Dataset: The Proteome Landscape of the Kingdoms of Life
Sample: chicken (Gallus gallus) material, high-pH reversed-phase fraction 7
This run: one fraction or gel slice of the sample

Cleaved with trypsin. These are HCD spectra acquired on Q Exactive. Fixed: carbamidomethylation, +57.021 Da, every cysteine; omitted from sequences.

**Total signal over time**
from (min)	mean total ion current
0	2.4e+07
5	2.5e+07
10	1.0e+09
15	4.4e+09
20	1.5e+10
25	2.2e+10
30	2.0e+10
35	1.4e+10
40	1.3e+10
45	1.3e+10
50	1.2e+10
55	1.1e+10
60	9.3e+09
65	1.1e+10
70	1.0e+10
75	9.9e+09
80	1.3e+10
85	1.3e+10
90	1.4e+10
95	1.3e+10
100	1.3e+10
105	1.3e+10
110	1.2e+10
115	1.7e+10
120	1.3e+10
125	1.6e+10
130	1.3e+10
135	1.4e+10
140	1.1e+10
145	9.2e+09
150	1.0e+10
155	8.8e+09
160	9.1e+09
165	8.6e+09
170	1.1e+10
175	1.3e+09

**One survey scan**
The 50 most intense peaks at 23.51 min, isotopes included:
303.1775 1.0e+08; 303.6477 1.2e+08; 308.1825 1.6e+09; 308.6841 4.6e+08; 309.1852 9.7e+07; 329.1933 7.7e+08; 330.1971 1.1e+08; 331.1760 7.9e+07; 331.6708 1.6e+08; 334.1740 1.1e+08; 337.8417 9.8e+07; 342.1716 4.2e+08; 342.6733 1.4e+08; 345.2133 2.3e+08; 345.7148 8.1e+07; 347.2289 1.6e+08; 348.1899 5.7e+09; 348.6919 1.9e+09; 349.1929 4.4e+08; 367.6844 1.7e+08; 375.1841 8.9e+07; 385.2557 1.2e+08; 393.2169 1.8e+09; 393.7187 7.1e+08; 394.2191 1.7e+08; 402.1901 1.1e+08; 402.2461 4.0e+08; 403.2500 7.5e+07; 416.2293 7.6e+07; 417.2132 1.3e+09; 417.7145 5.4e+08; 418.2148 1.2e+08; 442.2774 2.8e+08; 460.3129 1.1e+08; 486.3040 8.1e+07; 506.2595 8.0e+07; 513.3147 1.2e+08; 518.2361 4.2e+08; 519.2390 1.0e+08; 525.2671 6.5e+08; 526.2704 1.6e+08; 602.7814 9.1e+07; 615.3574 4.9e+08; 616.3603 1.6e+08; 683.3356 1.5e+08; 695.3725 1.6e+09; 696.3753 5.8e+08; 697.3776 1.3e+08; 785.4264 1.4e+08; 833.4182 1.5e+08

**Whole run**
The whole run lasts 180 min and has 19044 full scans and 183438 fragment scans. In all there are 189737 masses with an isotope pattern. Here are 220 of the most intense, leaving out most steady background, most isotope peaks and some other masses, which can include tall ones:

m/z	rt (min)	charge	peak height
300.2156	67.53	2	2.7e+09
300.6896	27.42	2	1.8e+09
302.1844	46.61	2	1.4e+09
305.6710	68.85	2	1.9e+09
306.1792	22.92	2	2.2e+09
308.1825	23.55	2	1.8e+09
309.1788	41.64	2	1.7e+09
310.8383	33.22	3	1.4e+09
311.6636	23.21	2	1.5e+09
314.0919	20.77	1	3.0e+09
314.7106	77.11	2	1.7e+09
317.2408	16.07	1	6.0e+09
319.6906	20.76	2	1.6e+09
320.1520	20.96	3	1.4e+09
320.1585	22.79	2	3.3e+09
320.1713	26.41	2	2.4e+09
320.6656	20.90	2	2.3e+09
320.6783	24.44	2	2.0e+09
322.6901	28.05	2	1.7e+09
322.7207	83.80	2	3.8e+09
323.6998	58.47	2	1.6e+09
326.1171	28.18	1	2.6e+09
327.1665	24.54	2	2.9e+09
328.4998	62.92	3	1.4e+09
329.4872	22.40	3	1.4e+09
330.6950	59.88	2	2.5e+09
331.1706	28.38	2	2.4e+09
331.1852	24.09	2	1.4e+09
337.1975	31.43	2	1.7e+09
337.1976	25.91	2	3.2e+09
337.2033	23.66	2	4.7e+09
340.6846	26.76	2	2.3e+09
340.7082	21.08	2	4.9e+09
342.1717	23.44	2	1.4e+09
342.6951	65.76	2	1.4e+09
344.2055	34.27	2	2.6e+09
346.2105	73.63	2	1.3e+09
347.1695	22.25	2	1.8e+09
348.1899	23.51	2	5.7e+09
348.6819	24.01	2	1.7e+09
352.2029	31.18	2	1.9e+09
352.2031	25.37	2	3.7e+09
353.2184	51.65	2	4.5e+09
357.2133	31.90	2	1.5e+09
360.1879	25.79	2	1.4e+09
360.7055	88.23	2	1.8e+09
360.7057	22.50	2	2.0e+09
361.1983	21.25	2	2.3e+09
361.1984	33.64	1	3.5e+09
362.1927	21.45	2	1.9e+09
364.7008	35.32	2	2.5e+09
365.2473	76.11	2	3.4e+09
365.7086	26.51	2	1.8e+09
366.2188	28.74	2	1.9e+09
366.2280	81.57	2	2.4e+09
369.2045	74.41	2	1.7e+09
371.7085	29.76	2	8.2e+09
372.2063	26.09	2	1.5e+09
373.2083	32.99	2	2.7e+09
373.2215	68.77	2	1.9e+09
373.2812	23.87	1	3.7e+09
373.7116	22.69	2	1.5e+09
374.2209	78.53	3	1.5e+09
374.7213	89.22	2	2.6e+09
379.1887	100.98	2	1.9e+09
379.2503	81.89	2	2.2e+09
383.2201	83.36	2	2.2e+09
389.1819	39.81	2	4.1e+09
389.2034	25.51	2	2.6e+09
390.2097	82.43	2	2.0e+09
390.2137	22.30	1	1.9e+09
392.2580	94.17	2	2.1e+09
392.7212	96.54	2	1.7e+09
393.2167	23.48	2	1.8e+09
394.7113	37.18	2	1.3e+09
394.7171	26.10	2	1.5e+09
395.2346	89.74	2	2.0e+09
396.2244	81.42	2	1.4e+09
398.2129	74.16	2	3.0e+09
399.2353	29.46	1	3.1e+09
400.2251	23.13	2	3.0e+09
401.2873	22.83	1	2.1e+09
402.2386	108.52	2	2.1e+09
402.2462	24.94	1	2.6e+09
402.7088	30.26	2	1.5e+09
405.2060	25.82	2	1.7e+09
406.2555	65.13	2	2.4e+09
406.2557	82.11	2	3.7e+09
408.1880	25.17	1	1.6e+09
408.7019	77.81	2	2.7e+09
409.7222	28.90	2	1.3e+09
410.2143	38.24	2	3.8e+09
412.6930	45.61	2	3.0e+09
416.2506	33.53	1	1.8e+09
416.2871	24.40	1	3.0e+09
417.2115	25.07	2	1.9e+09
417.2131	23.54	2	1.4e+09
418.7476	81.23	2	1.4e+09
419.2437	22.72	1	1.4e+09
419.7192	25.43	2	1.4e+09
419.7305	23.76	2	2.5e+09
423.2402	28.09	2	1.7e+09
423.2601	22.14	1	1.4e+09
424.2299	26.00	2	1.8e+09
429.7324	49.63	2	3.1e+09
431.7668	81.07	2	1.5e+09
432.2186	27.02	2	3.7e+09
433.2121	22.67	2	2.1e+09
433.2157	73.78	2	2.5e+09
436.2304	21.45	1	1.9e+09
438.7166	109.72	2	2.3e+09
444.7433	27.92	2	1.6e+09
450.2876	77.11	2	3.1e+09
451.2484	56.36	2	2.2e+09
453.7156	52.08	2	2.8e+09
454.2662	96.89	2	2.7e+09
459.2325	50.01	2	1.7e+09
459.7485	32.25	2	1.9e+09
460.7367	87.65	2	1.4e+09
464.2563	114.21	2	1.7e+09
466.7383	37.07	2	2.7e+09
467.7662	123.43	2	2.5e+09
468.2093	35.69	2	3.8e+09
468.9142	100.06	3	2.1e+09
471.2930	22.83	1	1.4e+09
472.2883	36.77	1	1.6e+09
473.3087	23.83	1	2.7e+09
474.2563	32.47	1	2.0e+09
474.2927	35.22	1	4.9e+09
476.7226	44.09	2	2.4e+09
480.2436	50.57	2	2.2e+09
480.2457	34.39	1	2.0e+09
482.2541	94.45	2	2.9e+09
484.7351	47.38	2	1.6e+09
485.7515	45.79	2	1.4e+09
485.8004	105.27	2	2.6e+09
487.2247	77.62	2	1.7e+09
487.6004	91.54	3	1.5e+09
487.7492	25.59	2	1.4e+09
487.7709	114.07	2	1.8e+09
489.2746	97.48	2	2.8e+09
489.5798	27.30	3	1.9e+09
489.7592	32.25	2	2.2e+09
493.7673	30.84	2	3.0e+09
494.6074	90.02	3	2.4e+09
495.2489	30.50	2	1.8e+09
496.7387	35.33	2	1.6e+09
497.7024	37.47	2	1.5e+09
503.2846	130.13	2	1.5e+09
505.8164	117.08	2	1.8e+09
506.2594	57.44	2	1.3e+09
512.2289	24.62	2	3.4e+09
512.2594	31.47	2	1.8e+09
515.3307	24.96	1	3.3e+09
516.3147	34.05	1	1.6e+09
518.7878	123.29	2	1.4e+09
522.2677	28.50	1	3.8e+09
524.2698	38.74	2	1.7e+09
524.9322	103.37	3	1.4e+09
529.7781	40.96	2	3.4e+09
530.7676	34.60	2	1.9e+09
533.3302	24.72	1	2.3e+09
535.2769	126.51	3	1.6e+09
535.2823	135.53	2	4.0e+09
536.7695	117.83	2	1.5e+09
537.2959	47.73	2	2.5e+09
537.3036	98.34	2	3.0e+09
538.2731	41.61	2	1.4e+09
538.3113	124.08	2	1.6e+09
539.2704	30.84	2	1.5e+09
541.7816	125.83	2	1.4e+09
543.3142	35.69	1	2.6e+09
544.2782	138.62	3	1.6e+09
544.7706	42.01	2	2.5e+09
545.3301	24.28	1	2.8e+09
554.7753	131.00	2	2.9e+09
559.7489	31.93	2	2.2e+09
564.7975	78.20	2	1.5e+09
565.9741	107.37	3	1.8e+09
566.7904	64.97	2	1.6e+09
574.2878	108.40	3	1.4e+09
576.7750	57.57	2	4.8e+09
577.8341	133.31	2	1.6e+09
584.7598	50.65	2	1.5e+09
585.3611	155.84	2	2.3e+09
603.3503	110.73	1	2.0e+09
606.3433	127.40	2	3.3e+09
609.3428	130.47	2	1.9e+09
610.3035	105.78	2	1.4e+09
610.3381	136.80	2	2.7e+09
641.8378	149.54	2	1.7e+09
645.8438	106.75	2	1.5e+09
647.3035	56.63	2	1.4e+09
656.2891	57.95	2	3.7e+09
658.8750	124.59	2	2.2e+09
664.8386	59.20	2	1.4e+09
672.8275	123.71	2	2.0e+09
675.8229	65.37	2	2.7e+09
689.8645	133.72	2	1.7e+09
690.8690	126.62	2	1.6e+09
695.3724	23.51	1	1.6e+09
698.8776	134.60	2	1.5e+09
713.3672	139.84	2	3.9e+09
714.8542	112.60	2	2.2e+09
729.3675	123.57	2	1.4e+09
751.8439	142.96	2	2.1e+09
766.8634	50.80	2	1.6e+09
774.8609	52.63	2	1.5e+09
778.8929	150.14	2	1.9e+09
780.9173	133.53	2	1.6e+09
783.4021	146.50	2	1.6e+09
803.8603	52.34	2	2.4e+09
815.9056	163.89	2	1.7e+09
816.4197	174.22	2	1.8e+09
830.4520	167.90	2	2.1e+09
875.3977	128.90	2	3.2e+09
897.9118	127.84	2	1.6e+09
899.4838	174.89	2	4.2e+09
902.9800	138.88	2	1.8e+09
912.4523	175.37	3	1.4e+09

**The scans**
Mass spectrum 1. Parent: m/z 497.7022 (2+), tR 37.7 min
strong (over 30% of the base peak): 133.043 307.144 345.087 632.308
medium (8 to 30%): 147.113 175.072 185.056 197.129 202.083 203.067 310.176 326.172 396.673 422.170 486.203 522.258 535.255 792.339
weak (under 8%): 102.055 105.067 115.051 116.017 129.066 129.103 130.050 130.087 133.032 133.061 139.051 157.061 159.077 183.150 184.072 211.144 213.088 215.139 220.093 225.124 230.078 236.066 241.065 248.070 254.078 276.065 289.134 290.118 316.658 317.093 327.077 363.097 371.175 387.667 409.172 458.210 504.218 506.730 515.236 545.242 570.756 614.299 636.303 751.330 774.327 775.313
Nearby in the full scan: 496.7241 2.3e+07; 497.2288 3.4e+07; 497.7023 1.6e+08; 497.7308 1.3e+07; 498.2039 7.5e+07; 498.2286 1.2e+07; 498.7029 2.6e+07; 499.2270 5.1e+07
Best candidate: DSCPLDCK (prob. 99%)
Protein: Serine/arginine-rich splicing factor 3 (SRSF3, P84103, Homo sapiens)
Identified fragments: 129.10 (y1-H2O); 130.09 (y1-NH3); 133.04 (immonium C(cam)); 147.11 (y1); 175.07 (a2); 183.15 (PL-CO internal); 185.06 (b2-H2O); 203.07 (b2); 211.14 (PL internal); 248.07 (SC internal); 276.07 (DC internal); 289.13 (y2-H2O); 290.12 (y2-NH3); 307.14 (y2); 316.66 (y5²⁺); 326.17 (PLD internal); 345.09 (b3-H2O); 363.10 (b3); 371.18 (CPL internal); 387.67 (y6-H2O²⁺); 396.67 (y6²⁺); 422.17 (y3); 458.21 (SCPL internal); 486.20 (CPLD internal); 535.26 (y4); 614.30 (y5-H2O); 632.31 (y5); 774.33 (y6-H2O); 775.31 (y6-NH3); 792.34 (y6)

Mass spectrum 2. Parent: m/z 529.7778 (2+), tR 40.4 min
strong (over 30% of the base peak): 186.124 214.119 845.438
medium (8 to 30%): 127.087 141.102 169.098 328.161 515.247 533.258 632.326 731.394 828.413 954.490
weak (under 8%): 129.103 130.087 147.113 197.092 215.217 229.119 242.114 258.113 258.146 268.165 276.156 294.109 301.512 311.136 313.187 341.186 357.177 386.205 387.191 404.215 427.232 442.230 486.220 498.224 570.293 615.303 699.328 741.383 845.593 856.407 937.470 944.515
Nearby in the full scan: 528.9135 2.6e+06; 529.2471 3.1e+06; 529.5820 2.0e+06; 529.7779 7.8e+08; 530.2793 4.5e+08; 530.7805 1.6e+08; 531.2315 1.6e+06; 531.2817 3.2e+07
Best candidate: NVNVVEQEK (prob. 99%)
Protein: Alpha-enolase (ENO1, P51913)
Identified fragments: 129.10 (y1-H2O); 130.09 (y1-NH3); 147.11 (y1); 186.12 (a2); 197.09 (b2-NH3); 214.12 (b2); 229.12 (VE internal); 258.15 (y2-H2O); 276.16 (y2); 311.14 (b3-NH3); 313.19 (VNV internal); 328.16 (b3); 357.18 (VEQ internal); 386.21 (y3-H2O); 387.19 (y3-NH3); 404.22 (y3); 427.23 (b4); 442.23 (NVVE internal); 486.22 (VEQE internal); 515.25 (y4-H2O); 533.26 (y4); 615.30 (y5-NH3); 632.33 (y5); 731.39 (y6); 828.41 (y7-NH3); 845.44 (y7); 944.52 (y8)

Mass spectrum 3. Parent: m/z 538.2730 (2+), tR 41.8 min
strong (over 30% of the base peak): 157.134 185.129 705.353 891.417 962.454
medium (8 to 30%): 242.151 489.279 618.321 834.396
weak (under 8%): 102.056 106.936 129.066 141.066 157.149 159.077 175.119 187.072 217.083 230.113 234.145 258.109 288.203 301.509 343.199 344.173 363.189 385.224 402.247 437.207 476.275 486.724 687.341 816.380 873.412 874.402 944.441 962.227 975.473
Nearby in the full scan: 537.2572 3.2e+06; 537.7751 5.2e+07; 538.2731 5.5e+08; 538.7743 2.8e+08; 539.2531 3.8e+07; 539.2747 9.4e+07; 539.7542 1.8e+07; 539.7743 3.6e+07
Best candidate: LAGESESNLR (prob. 99%)
Protein: Transitional endoplasmic reticulum ATPase (VCP, P03974, Sus scrofa) (or a close relative)
Identified fragments: 102.06 (immonium E); 129.07 (AG internal); 157.13 (a2); 159.08 (GE-CO internal); 175.12 (y1); 185.13 (b2); 187.07 (GE internal); 217.08 (ES internal); 242.15 (b3); 258.11 (AGE internal); 288.20 (y2); 344.17 (y6-H2O²⁺); 385.22 (y3-NH3); 402.25 (y3); 437.21 (y8-H2O²⁺); 489.28 (y4); 618.32 (y5); 687.34 (y6-H2O); 705.35 (y6); 816.38 (y7-H2O); 834.40 (y7); 873.41 (y8-H2O); 891.42 (y8); 944.44 (y9-H2O); 962.45 (y9)

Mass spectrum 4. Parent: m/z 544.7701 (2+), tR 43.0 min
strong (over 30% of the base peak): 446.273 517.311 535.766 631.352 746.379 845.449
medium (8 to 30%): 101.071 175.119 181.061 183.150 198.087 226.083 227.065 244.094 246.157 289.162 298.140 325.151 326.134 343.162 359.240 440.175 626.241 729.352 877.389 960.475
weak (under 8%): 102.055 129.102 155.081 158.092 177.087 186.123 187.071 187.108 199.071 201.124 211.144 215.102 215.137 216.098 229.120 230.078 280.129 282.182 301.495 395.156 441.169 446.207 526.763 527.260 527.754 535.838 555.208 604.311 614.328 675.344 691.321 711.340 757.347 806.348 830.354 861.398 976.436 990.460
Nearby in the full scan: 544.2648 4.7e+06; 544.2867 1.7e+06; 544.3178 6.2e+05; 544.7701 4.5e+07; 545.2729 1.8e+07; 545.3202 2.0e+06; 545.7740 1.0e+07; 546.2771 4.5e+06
Best candidate: QDVDNASLAR (prob. 99%)
Protein: a variant or close relative of Vimentin (VIM, P09654)
Identified fragments: 101.07 (a1); 158.09 (y1-NH3); 175.12 (y1); 187.11 (DV-CO internal); 201.12 (SL internal); 215.10 (DV internal); 216.10 (a2); 226.08 (b2-H2O); 227.07 (b2-NH3); 230.08 (DN internal); 244.09 (b2); 246.16 (y2); 325.15 (b3-H2O); 326.13 (b3-NH3); 343.16 (b3); 359.24 (y3); 440.18 (b4-H2O); 446.27 (y4); 517.31 (y5); 535.77 (precursor-H2O²⁺); 555.21 (b5-NH3); 614.33 (y6-NH3); 626.24 (b6-NH3); 631.35 (y6); 729.35 (y7-NH3); 746.38 (y7); 845.45 (y8); 960.48 (y9)

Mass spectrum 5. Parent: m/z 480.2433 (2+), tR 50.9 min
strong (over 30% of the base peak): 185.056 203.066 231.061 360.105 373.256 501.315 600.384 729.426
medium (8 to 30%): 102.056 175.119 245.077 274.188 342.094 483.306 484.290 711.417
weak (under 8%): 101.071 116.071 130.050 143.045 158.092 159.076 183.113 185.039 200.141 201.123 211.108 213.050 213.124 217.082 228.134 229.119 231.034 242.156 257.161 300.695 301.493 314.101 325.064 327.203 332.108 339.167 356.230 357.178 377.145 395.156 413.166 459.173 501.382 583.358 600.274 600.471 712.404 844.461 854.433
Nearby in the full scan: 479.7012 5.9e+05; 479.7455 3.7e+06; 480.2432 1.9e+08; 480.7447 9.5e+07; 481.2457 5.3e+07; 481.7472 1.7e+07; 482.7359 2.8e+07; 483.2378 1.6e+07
Best candidate: DDEVQVVR (prob. 99%)
Protein: Large ribosomal subunit protein uL24 (RPL26, P47832) (or a close relative)
Identified fragments: 101.07 (immonium Q); 102.06 (immonium E); 158.09 (y1-NH3); 175.12 (y1); 200.14 (VQ-CO internal); 201.12 (EV-CO internal); 203.07 (a2); 211.11 (EV-H2O internal); 213.05 (b2-H2O); 217.08 (DE-CO internal); 228.13 (VQ internal); 229.12 (EV internal); 231.06 (b2); 245.08 (DE internal); 257.16 (y2-NH3); 274.19 (y2); 300.70 (y5²⁺); 327.20 (VQV internal); 332.11 (a3); 339.17 (EVQ-H2O internal); 342.09 (b3-H2O); 356.23 (y3-NH3); 357.18 (EVQ internal); 360.11 (b3); 373.26 (y3); 459.17 (b4); 483.31 (y4-H2O); 484.29 (y4-NH3); 501.32 (y4); 583.36 (y5-NH3); 600.38 (y5); 711.42 (y6-H2O); 712.40 (y6-NH3); 729.43 (y6); 844.46 (y7)

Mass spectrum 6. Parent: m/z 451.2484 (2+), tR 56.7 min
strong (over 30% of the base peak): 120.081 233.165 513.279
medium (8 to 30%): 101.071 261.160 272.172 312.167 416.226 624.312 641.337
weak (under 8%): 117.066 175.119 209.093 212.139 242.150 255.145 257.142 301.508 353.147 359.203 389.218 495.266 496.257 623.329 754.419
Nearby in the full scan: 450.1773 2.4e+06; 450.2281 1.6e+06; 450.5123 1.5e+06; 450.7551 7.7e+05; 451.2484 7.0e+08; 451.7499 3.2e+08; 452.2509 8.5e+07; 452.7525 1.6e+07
Best candidate: FLQPGSPR (prob. 99%)
Protein: glutathione transferase (Q9W6J2) (or a close relative)
Identified fragments: 101.07 (immonium Q); 120.08 (immonium F); 175.12 (y1); 233.17 (a2); 242.15 (LQ internal); 255.15 (y2-NH3); 257.14 (y5²⁺); 261.16 (b2); 272.17 (y2); 312.17 (y6-H2O²⁺); 359.20 (y3); 389.22 (b3); 416.23 (y4); 495.27 (y5-H2O); 496.26 (y5-NH3); 513.28 (y5); 623.33 (y6-H2O); 624.31 (y6-NH3); 641.34 (y6); 754.42 (y7)

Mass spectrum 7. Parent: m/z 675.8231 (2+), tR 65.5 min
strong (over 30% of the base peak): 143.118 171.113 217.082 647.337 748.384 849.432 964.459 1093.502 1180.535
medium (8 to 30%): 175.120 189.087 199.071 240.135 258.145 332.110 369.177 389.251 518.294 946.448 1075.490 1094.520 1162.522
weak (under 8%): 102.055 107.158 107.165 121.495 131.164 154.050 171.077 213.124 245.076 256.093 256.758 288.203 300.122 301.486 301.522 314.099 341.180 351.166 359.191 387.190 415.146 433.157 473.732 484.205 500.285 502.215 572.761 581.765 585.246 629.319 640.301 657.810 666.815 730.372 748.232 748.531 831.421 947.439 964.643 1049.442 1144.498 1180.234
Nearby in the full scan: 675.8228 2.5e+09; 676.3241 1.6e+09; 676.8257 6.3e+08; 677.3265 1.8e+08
Best candidate: GLSEDTTEETLR (prob. 99%)
Protein: Nucleolin (NCL, P15771)
Identified fragments: 102.06 (immonium E); 143.12 (a2); 171.11 (b2); 175.12 (y1); 189.09 (SE-CO internal); 199.07 (SE-H2O internal); 217.08 (SE internal); 240.14 (b3-H2O); 245.08 (ED internal); 258.15 (b3); 288.20 (y2); 314.10 (SED-H2O internal); 332.11 (SED internal); 359.19 (a4); 369.18 (b4-H2O); 387.19 (b4); 389.25 (y3); 433.16 (SEDT internal); 473.73 (y8-H2O²⁺); 484.21 (b5-H2O); 500.29 (y4-H2O); 502.22 (b5); 518.29 (y4); 581.77 (y10-H2O²⁺); 585.25 (b6-H2O); 647.34 (y5); 666.82 (precursor-H2O²⁺); 730.37 (y6-H2O); 748.38 (y6); 831.42 (y7-H2O); 849.43 (y7); 946.45 (y8-H2O); 947.44 (y8-NH3); 964.46 (y8); 1075.49 (y9-H2O); 1093.50 (y9); 1162.52 (y10-H2O); 1180.54 (y10)

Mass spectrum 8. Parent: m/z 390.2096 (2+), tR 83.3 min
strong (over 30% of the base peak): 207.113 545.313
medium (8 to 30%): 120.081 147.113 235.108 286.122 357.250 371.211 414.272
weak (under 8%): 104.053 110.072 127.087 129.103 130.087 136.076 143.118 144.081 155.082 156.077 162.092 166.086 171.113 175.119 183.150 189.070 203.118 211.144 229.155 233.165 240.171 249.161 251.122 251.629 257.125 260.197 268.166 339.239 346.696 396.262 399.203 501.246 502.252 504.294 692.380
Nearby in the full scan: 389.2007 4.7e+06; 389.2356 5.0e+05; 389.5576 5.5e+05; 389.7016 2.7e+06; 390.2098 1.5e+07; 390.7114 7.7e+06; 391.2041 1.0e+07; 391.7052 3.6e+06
Best candidate: SFMGPLK (prob. 99%)
Protein: Large ribosomal subunit protein uL3 (RCJMB04_14e22, Q5ZJZ2)
Identified fragments: 104.05 (immonium M); 120.08 (immonium F); 127.09 (GP-CO internal); 129.10 (y1-H2O); 130.09 (y1-NH3); 147.11 (y1); 155.08 (GP internal); 183.15 (PL-CO internal); 189.07 (MG internal); 207.11 (a2); 211.14 (PL internal); 235.11 (b2); 260.20 (y2); 268.17 (GPL internal); 286.12 (MGP internal); 339.24 (y3-H2O); 346.70 (y6²⁺); 357.25 (y3); 396.26 (y4-H2O); 399.20 (MGPL internal); 414.27 (y4); 545.31 (y5); 692.38 (y6)

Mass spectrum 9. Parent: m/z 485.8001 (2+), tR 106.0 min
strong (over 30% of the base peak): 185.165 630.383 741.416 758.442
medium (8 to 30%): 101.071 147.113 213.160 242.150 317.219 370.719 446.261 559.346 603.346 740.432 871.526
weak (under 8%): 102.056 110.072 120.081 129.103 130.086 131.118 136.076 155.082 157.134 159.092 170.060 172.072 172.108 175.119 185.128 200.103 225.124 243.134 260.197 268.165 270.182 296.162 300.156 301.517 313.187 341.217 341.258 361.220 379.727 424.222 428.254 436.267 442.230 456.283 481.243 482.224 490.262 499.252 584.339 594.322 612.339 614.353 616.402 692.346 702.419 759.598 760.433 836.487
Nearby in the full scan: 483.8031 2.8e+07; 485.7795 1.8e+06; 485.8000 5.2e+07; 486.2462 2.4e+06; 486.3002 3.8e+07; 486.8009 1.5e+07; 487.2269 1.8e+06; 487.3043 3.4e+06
Best candidate: VLQALEGLK (prob. 99%)
Protein: Small ribosomal subunit protein eS19 (RPS19, P39019, Homo sapiens)
Identified fragments: 101.07 (immonium Q); 102.06 (immonium E); 129.10 (y1-H2O); 130.09 (y1-NH3); 147.11 (y1); 157.13 (AL-CO internal); 172.11 (QA-CO internal); 185.13 (AL internal); 185.17 (a2); 200.10 (QA internal); 213.16 (b2); 225.12 (LE-H2O internal); 242.15 (LQ internal); 243.13 (LE internal); 260.20 (y2); 300.16 (LEG internal); 313.19 (LQA internal); 317.22 (y3); 341.22 (b3); 370.72 (y7-H2O²⁺); 379.73 (y7²⁺); 428.25 (y4-H2O); 436.27 (y8²⁺); 442.23 (QALE internal); 446.26 (y4); 559.35 (y5); 630.38 (y6); 740.43 (y7-H2O); 741.42 (y7-NH3); 758.44 (y7); 871.53 (y8)

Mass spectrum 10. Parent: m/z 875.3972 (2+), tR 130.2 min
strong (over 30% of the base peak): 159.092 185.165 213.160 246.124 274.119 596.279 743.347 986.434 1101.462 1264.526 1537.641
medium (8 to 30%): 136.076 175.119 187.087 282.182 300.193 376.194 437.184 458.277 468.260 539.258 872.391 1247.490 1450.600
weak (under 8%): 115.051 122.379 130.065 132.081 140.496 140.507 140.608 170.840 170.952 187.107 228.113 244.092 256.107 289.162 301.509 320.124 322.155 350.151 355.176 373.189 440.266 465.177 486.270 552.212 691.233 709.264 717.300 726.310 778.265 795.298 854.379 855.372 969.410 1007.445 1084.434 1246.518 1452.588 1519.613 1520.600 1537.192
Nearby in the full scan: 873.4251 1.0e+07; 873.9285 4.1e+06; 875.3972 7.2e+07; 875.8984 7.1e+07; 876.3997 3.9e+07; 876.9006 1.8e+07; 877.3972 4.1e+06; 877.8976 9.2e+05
Best candidate: LVSWYDNEFGYSNR (prob. 99%)
Protein: Glyceraldehyde-3-phosphate dehydrogenase (GAPDH, P00356) (or a close relative)
Identified fragments: 136.08 (immonium Y); 159.09 (immonium W); 175.12 (y1); 185.17 (a2); 187.11 (VS internal); 213.16 (b2); 244.09 (NE internal); 246.12 (SW-CO internal); 256.11 (SW-H2O internal); 274.12 (SW internal); 282.18 (b3-H2O); 289.16 (y2); 300.19 (b3); 322.16 (WY-CO internal); 350.15 (WY internal); 355.18 (VSW-H2O internal); 373.19 (VSW internal); 376.19 (y3); 437.18 (SWY internal); 458.28 (a4); 465.18 (WYD internal); 468.26 (b4-H2O); 486.27 (b4); 539.26 (y4); 552.21 (SWYD internal); 596.28 (y5); 743.35 (y6); 854.38 (y7-H2O); 855.37 (y7-NH3); 872.39 (y7); 969.41 (y8-NH3); 986.43 (y8); 1007.45 (b8); 1084.43 (y9-NH3); 1101.46 (y9); 1246.52 (y10-H2O); 1247.49 (y10-NH3); 1264.53 (y10); 1450.60 (y11); 1519.61 (y12-H2O); 1520.60 (y12-NH3); 1537.64 (y12)

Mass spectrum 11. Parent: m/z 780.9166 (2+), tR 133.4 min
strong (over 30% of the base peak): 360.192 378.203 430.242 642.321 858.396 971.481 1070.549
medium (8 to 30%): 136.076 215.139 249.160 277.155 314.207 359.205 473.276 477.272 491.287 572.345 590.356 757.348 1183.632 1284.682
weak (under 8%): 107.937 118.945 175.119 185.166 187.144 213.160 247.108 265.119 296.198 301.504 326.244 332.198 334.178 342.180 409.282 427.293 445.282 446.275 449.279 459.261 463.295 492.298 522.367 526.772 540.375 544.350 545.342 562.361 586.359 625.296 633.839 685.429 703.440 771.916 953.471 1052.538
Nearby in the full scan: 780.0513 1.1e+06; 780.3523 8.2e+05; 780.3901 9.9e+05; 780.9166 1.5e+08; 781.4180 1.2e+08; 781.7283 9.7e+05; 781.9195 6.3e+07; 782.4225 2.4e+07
Best candidate: LYTLVLTDPDAPSR (prob. 99%)
Protein: Phosphatidylethanolamine-binding protein 1 (PEBP1, A0A8V0ZTA5)
Identified fragments: 136.08 (immonium Y); 175.12 (y1); 185.17 (LV-CO internal); 187.14 (TL-CO internal); 213.16 (LV internal); 215.14 (TL internal); 247.11 (YT-H2O internal); 249.16 (a2); 265.12 (YT internal); 277.16 (b2); 296.20 (TLV-H2O internal); 314.21 (TLV internal); 326.24 (LVL internal); 342.18 (y3-NH3); 359.21 (y3); 360.19 (b3-H2O); 378.20 (b3); 427.29 (TLVL internal); 430.24 (y4); 463.30 (a4); 473.28 (b4-H2O); 477.27 (YTLV internal); 491.29 (b4); 526.77 (y10-H2O²⁺); 562.36 (a5); 572.35 (b5-H2O); 590.36 (b5); 625.30 (y6-NH3); 633.84 (y12-H2O²⁺); 642.32 (y6); 685.43 (b6-H2O); 703.44 (b6); 757.35 (y7); 771.92 (precursor-H2O²⁺); 858.40 (y8); 953.47 (y9-H2O); 971.48 (y9); 1052.54 (y10-H2O); 1070.55 (y10); 1183.63 (y11); 1284.68 (y12)

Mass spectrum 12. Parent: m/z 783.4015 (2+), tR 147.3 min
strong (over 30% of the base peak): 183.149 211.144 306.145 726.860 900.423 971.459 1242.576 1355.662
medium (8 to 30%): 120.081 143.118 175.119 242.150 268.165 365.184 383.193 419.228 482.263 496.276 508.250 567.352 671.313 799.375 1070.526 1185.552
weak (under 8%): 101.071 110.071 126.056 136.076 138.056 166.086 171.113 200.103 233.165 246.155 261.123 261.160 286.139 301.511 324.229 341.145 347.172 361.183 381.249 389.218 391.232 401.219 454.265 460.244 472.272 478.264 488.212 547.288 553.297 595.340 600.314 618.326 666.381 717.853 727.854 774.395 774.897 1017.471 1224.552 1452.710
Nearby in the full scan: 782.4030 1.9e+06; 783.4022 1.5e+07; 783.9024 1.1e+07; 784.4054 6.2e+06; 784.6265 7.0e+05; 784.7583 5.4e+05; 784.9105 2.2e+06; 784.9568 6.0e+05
Best candidate: LPIGDVATQYFADR (prob. 99%)
Protein: T-complex protein 1 subunit eta (CCT7, Q5ZJK8)
Identified fragments: 101.07 (immonium Q); 120.08 (immonium F); 136.08 (immonium Y); 143.12 (IG-CO internal); 171.11 (IG internal); 175.12 (y1); 183.15 (a2); 211.14 (b2); 268.17 (PIG internal); 286.14 (IGD internal); 324.23 (b3); 361.18 (y3); 381.25 (b4); 383.19 (PIGD internal); 478.26 (b5-H2O); 482.26 (PIGDV internal); 496.28 (b5); 508.25 (y4); 553.30 (PIGDVA internal); 567.35 (a6); 595.34 (b6); 666.38 (b7); 671.31 (y5); 717.85 (y13-H2O²⁺); 726.86 (y13²⁺); 774.40 (precursor-H2O²⁺); 799.38 (y6); 900.42 (y7); 971.46 (y8); 1070.53 (y9); 1185.55 (y10); 1224.55 (y11-H2O); 1242.58 (y11); 1355.66 (y12); 1452.71 (y13)

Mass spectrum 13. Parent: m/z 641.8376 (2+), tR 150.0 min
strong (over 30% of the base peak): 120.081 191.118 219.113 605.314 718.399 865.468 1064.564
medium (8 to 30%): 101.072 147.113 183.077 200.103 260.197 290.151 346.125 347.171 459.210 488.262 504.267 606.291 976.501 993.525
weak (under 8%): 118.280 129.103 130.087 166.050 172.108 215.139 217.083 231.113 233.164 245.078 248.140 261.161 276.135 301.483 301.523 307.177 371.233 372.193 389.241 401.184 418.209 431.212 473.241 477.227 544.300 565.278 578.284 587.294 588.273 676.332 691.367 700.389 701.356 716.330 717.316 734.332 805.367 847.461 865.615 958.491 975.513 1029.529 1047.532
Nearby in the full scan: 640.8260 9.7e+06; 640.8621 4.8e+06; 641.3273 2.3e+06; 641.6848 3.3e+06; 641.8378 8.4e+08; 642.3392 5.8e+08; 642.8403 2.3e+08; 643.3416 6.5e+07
Best candidate: AFAQFLTDEIK (prob. 99%)
Protein: Complement component 1 Q subcomponent-binding protein, mitochondrial (C1QBP, A0A8V1AMS0)
Identified fragments: 101.07 (immonium Q); 120.08 (immonium F); 129.10 (y1-H2O); 130.09 (y1-NH3); 147.11 (y1); 172.11 (AQ-CO internal); 191.12 (a2); 200.10 (AQ internal); 215.14 (LT internal); 217.08 (TD internal); 219.11 (b2); 233.16 (FL-CO internal); 245.08 (DE internal); 248.14 (QF-CO internal); 260.20 (y2); 261.16 (FL internal); 276.14 (QF internal); 290.15 (b3); 346.13 (TDE internal); 347.17 (FAQ internal); 371.23 (y3-H2O); 389.24 (y3); 401.18 (b4-NH3); 418.21 (b4); 459.21 (LTDE internal); 488.26 (y8-H2O²⁺); 504.27 (y4); 565.28 (b5); 605.31 (y5); 700.39 (y6-H2O); 718.40 (y6); 847.46 (y7-H2O); 865.47 (y7); 975.51 (y8-H2O); 976.50 (y8-NH3); 993.53 (y8); 1047.53 (y9-NH3); 1064.56 (y9)

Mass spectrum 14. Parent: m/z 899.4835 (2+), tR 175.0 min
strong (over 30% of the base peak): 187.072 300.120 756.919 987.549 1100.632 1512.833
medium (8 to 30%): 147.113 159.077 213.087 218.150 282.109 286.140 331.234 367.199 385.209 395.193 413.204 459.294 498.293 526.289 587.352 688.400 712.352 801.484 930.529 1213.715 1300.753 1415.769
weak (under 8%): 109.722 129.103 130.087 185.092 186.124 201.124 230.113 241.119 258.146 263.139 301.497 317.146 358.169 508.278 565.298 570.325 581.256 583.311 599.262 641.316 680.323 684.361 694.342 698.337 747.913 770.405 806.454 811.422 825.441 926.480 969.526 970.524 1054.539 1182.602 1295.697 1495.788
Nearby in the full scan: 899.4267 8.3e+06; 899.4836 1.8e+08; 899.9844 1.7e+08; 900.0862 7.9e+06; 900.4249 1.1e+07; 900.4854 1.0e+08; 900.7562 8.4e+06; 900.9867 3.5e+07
Best candidate: DAVPDSLLGELTQQLAK (prob. 99%)
Protein: Macrophage migration inhibitory factor (MIF, Q02960)
Identified fragments: 129.10 (y1-H2O); 130.09 (y1-NH3); 147.11 (y1); 159.08 (a2); 185.09 (PD-CO internal); 187.07 (b2); 201.12 (y2-NH3); 213.09 (PD internal); 218.15 (y2); 230.11 (TQ internal); 258.15 (a3); 282.11 (PDS-H2O internal); 286.14 (b3); 300.12 (PDS internal); 331.23 (y3); 413.20 (PDSL internal); 459.29 (y4); 526.29 (PDSLL internal); 570.33 (y5-NH3); 583.31 (PDSLLG internal); 587.35 (y5); 680.32 (b7-H2O); 688.40 (y6); 698.34 (b7); 747.91 (y14-H2O²⁺); 756.92 (y14²⁺); 801.48 (y7); 806.45 (y15²⁺); 811.42 (b8); 930.53 (y8); 970.52 (y9-NH3); 987.55 (y9); 1100.63 (y10); 1213.72 (y11); 1300.75 (y12); 1415.77 (y13); 1512.83 (y14)

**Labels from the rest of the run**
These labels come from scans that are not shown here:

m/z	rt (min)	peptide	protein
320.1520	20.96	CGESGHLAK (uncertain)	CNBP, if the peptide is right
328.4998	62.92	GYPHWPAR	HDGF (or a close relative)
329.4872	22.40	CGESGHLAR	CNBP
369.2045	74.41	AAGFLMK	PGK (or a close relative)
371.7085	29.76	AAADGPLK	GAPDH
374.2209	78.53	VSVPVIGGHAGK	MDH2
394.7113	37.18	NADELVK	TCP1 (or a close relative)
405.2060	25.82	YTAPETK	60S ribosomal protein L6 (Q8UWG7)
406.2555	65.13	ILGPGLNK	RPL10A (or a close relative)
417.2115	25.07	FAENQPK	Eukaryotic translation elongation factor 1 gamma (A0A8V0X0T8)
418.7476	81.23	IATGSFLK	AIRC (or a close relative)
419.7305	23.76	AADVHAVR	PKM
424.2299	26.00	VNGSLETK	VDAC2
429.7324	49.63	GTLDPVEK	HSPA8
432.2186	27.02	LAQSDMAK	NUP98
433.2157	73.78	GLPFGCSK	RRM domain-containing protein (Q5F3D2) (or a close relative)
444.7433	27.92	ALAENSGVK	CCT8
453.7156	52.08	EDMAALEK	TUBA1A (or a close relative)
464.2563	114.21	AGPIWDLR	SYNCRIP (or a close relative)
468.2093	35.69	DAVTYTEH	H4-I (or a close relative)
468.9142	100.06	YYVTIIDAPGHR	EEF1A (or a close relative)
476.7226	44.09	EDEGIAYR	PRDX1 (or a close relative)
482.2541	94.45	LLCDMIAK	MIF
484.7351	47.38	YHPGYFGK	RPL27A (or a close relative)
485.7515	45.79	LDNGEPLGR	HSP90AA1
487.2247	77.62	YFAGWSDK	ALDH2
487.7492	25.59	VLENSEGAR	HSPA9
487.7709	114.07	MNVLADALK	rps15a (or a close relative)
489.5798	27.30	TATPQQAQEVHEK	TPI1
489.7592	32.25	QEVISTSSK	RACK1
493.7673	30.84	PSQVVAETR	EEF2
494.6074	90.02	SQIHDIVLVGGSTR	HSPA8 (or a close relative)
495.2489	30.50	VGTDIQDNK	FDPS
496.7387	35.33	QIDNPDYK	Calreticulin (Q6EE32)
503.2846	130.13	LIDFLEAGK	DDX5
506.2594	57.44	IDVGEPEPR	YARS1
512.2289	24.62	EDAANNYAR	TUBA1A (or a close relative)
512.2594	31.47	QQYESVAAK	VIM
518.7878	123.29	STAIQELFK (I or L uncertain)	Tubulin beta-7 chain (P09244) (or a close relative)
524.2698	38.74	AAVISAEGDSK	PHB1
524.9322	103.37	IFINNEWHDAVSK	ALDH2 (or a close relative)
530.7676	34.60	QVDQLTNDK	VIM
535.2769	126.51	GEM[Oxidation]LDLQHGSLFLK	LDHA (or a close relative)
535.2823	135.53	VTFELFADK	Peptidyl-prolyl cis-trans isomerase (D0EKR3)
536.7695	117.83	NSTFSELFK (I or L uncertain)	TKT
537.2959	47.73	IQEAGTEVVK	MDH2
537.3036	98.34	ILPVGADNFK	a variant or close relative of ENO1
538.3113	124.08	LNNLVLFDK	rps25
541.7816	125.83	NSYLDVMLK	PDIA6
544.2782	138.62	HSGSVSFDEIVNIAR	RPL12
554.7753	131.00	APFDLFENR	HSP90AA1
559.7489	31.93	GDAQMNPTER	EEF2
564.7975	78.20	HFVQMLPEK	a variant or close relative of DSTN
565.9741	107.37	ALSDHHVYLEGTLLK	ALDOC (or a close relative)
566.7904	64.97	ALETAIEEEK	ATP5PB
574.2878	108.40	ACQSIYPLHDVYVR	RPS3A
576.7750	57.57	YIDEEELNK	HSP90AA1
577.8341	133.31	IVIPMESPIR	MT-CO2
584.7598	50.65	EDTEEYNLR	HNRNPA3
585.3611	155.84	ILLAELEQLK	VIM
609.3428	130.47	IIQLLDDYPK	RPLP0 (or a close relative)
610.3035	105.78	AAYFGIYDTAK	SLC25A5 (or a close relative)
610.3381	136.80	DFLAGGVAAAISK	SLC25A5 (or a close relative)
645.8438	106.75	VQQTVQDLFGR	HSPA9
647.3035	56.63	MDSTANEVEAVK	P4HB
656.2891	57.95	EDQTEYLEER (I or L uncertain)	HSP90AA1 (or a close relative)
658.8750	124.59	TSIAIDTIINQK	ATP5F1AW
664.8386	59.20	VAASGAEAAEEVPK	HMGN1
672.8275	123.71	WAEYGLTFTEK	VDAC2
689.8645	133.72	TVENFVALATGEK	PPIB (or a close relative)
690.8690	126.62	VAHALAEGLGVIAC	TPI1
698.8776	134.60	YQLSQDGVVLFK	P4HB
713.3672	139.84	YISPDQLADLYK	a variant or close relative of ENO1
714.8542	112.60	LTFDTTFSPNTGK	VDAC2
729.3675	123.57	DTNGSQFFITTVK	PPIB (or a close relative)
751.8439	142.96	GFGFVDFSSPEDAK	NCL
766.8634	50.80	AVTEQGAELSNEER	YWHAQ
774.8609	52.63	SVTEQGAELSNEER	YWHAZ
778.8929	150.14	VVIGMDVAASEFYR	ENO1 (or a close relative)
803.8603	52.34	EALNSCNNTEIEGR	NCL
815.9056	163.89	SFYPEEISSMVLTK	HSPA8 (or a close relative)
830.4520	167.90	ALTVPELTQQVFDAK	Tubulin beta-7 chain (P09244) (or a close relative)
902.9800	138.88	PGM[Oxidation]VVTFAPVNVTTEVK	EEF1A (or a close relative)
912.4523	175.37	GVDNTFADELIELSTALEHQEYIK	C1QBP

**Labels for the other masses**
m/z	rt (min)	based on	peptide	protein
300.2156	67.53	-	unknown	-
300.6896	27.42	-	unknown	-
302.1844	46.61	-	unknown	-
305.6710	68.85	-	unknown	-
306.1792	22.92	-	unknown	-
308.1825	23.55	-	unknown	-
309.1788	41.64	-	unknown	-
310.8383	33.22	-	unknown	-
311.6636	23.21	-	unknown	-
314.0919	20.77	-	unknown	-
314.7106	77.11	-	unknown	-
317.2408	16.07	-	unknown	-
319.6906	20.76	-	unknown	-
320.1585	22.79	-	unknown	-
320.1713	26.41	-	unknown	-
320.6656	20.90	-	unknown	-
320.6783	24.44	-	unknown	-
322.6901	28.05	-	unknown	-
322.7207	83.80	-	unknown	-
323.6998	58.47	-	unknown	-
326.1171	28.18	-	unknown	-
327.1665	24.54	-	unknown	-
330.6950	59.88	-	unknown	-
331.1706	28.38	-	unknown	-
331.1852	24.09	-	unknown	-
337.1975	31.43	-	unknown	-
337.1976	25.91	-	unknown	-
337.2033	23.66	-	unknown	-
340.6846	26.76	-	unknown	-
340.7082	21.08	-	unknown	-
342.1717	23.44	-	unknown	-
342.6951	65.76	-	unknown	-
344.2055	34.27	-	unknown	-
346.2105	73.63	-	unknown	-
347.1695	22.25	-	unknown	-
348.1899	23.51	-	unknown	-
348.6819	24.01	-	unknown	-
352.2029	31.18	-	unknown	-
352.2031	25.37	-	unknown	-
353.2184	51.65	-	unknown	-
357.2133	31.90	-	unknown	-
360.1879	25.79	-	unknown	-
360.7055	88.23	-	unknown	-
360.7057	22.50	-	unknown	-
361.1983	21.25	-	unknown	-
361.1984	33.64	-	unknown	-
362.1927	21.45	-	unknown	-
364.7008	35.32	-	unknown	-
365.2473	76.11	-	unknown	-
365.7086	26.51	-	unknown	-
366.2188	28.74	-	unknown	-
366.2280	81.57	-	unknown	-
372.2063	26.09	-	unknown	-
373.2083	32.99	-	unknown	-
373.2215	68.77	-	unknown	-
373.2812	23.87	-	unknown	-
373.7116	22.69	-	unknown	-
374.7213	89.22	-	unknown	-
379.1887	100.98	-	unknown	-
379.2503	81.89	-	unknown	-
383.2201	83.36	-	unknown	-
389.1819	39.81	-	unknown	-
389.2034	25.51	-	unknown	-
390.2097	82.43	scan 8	SFMGPLK	Large ribosomal subunit protein uL3 (Q5ZJZ2)
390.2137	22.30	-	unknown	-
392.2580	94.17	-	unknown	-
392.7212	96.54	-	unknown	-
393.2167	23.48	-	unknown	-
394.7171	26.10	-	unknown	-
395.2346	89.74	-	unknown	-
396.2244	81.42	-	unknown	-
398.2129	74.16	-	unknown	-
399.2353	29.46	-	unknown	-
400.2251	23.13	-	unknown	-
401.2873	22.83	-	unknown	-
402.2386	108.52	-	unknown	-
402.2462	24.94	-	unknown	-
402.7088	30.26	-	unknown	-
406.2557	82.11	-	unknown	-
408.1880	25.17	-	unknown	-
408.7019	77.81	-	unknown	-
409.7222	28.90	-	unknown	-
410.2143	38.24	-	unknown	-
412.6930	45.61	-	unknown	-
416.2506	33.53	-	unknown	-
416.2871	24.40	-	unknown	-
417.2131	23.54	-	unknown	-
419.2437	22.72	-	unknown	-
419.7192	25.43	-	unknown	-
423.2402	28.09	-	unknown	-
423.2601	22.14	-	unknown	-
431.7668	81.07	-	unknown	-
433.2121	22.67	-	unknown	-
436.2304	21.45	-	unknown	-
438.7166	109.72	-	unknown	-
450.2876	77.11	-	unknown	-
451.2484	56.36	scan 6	FLQPGSPR	glutathione transferase (Q9W6J2) (or a close relative)
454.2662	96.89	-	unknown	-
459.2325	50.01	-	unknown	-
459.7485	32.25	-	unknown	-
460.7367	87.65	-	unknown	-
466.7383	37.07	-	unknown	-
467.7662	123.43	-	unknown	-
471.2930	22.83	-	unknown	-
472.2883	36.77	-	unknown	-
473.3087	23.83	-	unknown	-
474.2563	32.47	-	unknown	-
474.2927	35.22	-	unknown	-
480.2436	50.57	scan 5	DDEVQVVR	RPL26 (or a close relative)
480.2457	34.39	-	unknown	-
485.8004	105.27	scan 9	VLQALEGLK	RPS19
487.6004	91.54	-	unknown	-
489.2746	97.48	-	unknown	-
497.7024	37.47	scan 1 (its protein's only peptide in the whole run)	DSCPLDCK	SRSF3 (rests on one peptide)
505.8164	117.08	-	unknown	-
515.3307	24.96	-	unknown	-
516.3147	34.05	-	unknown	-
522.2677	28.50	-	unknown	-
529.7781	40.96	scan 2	NVNVVEQEK	ENO1
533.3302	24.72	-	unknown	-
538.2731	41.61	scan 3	LAGESESNLR	VCP (or a close relative)
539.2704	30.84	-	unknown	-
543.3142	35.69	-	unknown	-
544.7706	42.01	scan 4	QDVDNASLAR	a variant or close relative of VIM
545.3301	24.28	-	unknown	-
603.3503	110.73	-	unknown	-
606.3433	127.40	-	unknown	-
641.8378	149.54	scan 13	AFAQFLTDEIK	C1QBP
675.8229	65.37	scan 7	GLSEDTTEETLR	NCL
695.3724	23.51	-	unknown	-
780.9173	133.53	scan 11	LYTLVLTDPDAPSR	PEBP1
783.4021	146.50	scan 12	LPIGDVATQYFADR	CCT7
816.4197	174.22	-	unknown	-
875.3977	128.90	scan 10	LVSWYDNEFGYSNR	GAPDH (or a close relative)
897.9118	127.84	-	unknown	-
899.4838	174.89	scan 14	DAVPDSLLGELTQQLAK	MIF

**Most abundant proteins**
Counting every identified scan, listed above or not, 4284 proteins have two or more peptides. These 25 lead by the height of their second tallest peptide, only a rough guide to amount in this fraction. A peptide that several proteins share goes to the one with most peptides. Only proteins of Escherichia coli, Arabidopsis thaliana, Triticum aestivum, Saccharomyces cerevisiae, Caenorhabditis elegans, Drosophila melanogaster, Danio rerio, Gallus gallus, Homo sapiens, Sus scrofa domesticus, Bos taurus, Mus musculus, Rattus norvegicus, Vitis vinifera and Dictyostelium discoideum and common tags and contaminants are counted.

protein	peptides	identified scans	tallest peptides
Heat shock protein HSP 90-alpha (HSP90AA1, P11501)	65	240	4.8e+09 3.7e+09 2.9e+09
Alpha-enolase (ENO1, P51913)	42	300	3.9e+09 3.4e+09 3.0e+09
Glyceraldehyde-3-phosphate dehydrogenase (GAPDH, P00356)	49	248	8.2e+09 3.2e+09 1.2e+09
Heat shock cognate 71 kDa protein (HSPA8, O73885)	48	211	3.4e+09 3.1e+09 2.4e+09
Macrophage migration inhibitory factor (MIF, Q02960)	18	76	4.2e+09 2.9e+09 6.7e+08
Tubulin alpha-1A chain (TUBA1A, P02552) (or a close relative)	58	157	3.4e+09 2.8e+09 1.1e+09
Pyruvate kinase PKM (PKM, P00548)	45	141	2.5e+09 2.4e+09 6.8e+08
Nucleolin (NCL, P15771)	37	128	2.7e+09 2.4e+09 2.1e+09
Vimentin (VIM, P09654)	39	186	2.5e+09 2.3e+09 1.9e+09
Elongation factor 2 (EEF2, Q90705)	53	149	3.0e+09 2.2e+09 1.8e+09
Tubulin beta-7 chain (P09244)	57	173	3.1e+09 2.1e+09 1.4e+09
Elongation factor 1-alpha 1 (EEF1A, Q90835)	40	163	2.3e+09 2.1e+09 1.8e+09
Non-selective voltage-gated ion channel VDAC2 (VDAC2, A0A8V0ZV58)	19	55	2.2e+09 2.0e+09 1.8e+09
Fructose-bisphosphate aldolase (ALDOC, A0A8V1AIR0)	25	84	3.5e+09 1.8e+09 1.0e+09
Triosephosphate isomerase (TPI1, P00940)	20	76	1.9e+09 1.6e+09 5.0e+08
Small ribosomal subunit protein eS25 (rps25, Q6PBI5, Danio rerio)	4	17	2.7e+09 1.6e+09 3.3e+07
Actin, cytoplasmic 2 (ACTG1, Q5ZMQ2) (or a close relative)	46	193	4.9e+09 1.5e+09 8.5e+08
Malate dehydrogenase (MDH2, E1BVT3)	25	77	2.5e+09 1.5e+09 1.1e+09
aldehyde dehydrogenase (NAD(+)) (ALDH2, A0A8V1ABW8)	38	126	1.7e+09 1.4e+09 1.1e+09
Protein disulfide-isomerase (P4HB, P09102)	24	68	1.5e+09 1.4e+09 1.1e+09
Destrin (DSTN, P18359)	16	58	1.5e+09 1.4e+09 6.7e+08
Stress-70 protein, mitochondrial (HSPA9, Q5ZM98)	18	46	1.5e+09 1.4e+09 5.0e+08
ADP/ATP translocase (SLC25A5, A0A1D5PCU1)	23	45	2.7e+09 1.4e+09 3.8e+08
Peptidyl-prolyl cis-trans isomerase B (PPIB, P24367)	14	37	1.7e+09 1.4e+09 2.9e+08
Complement component 1 Q subcomponent-binding protein, mitochondrial (C1QBP, A0A8V1AMS0)	13	35	1.7e+09 1.4e+09 1.7e+07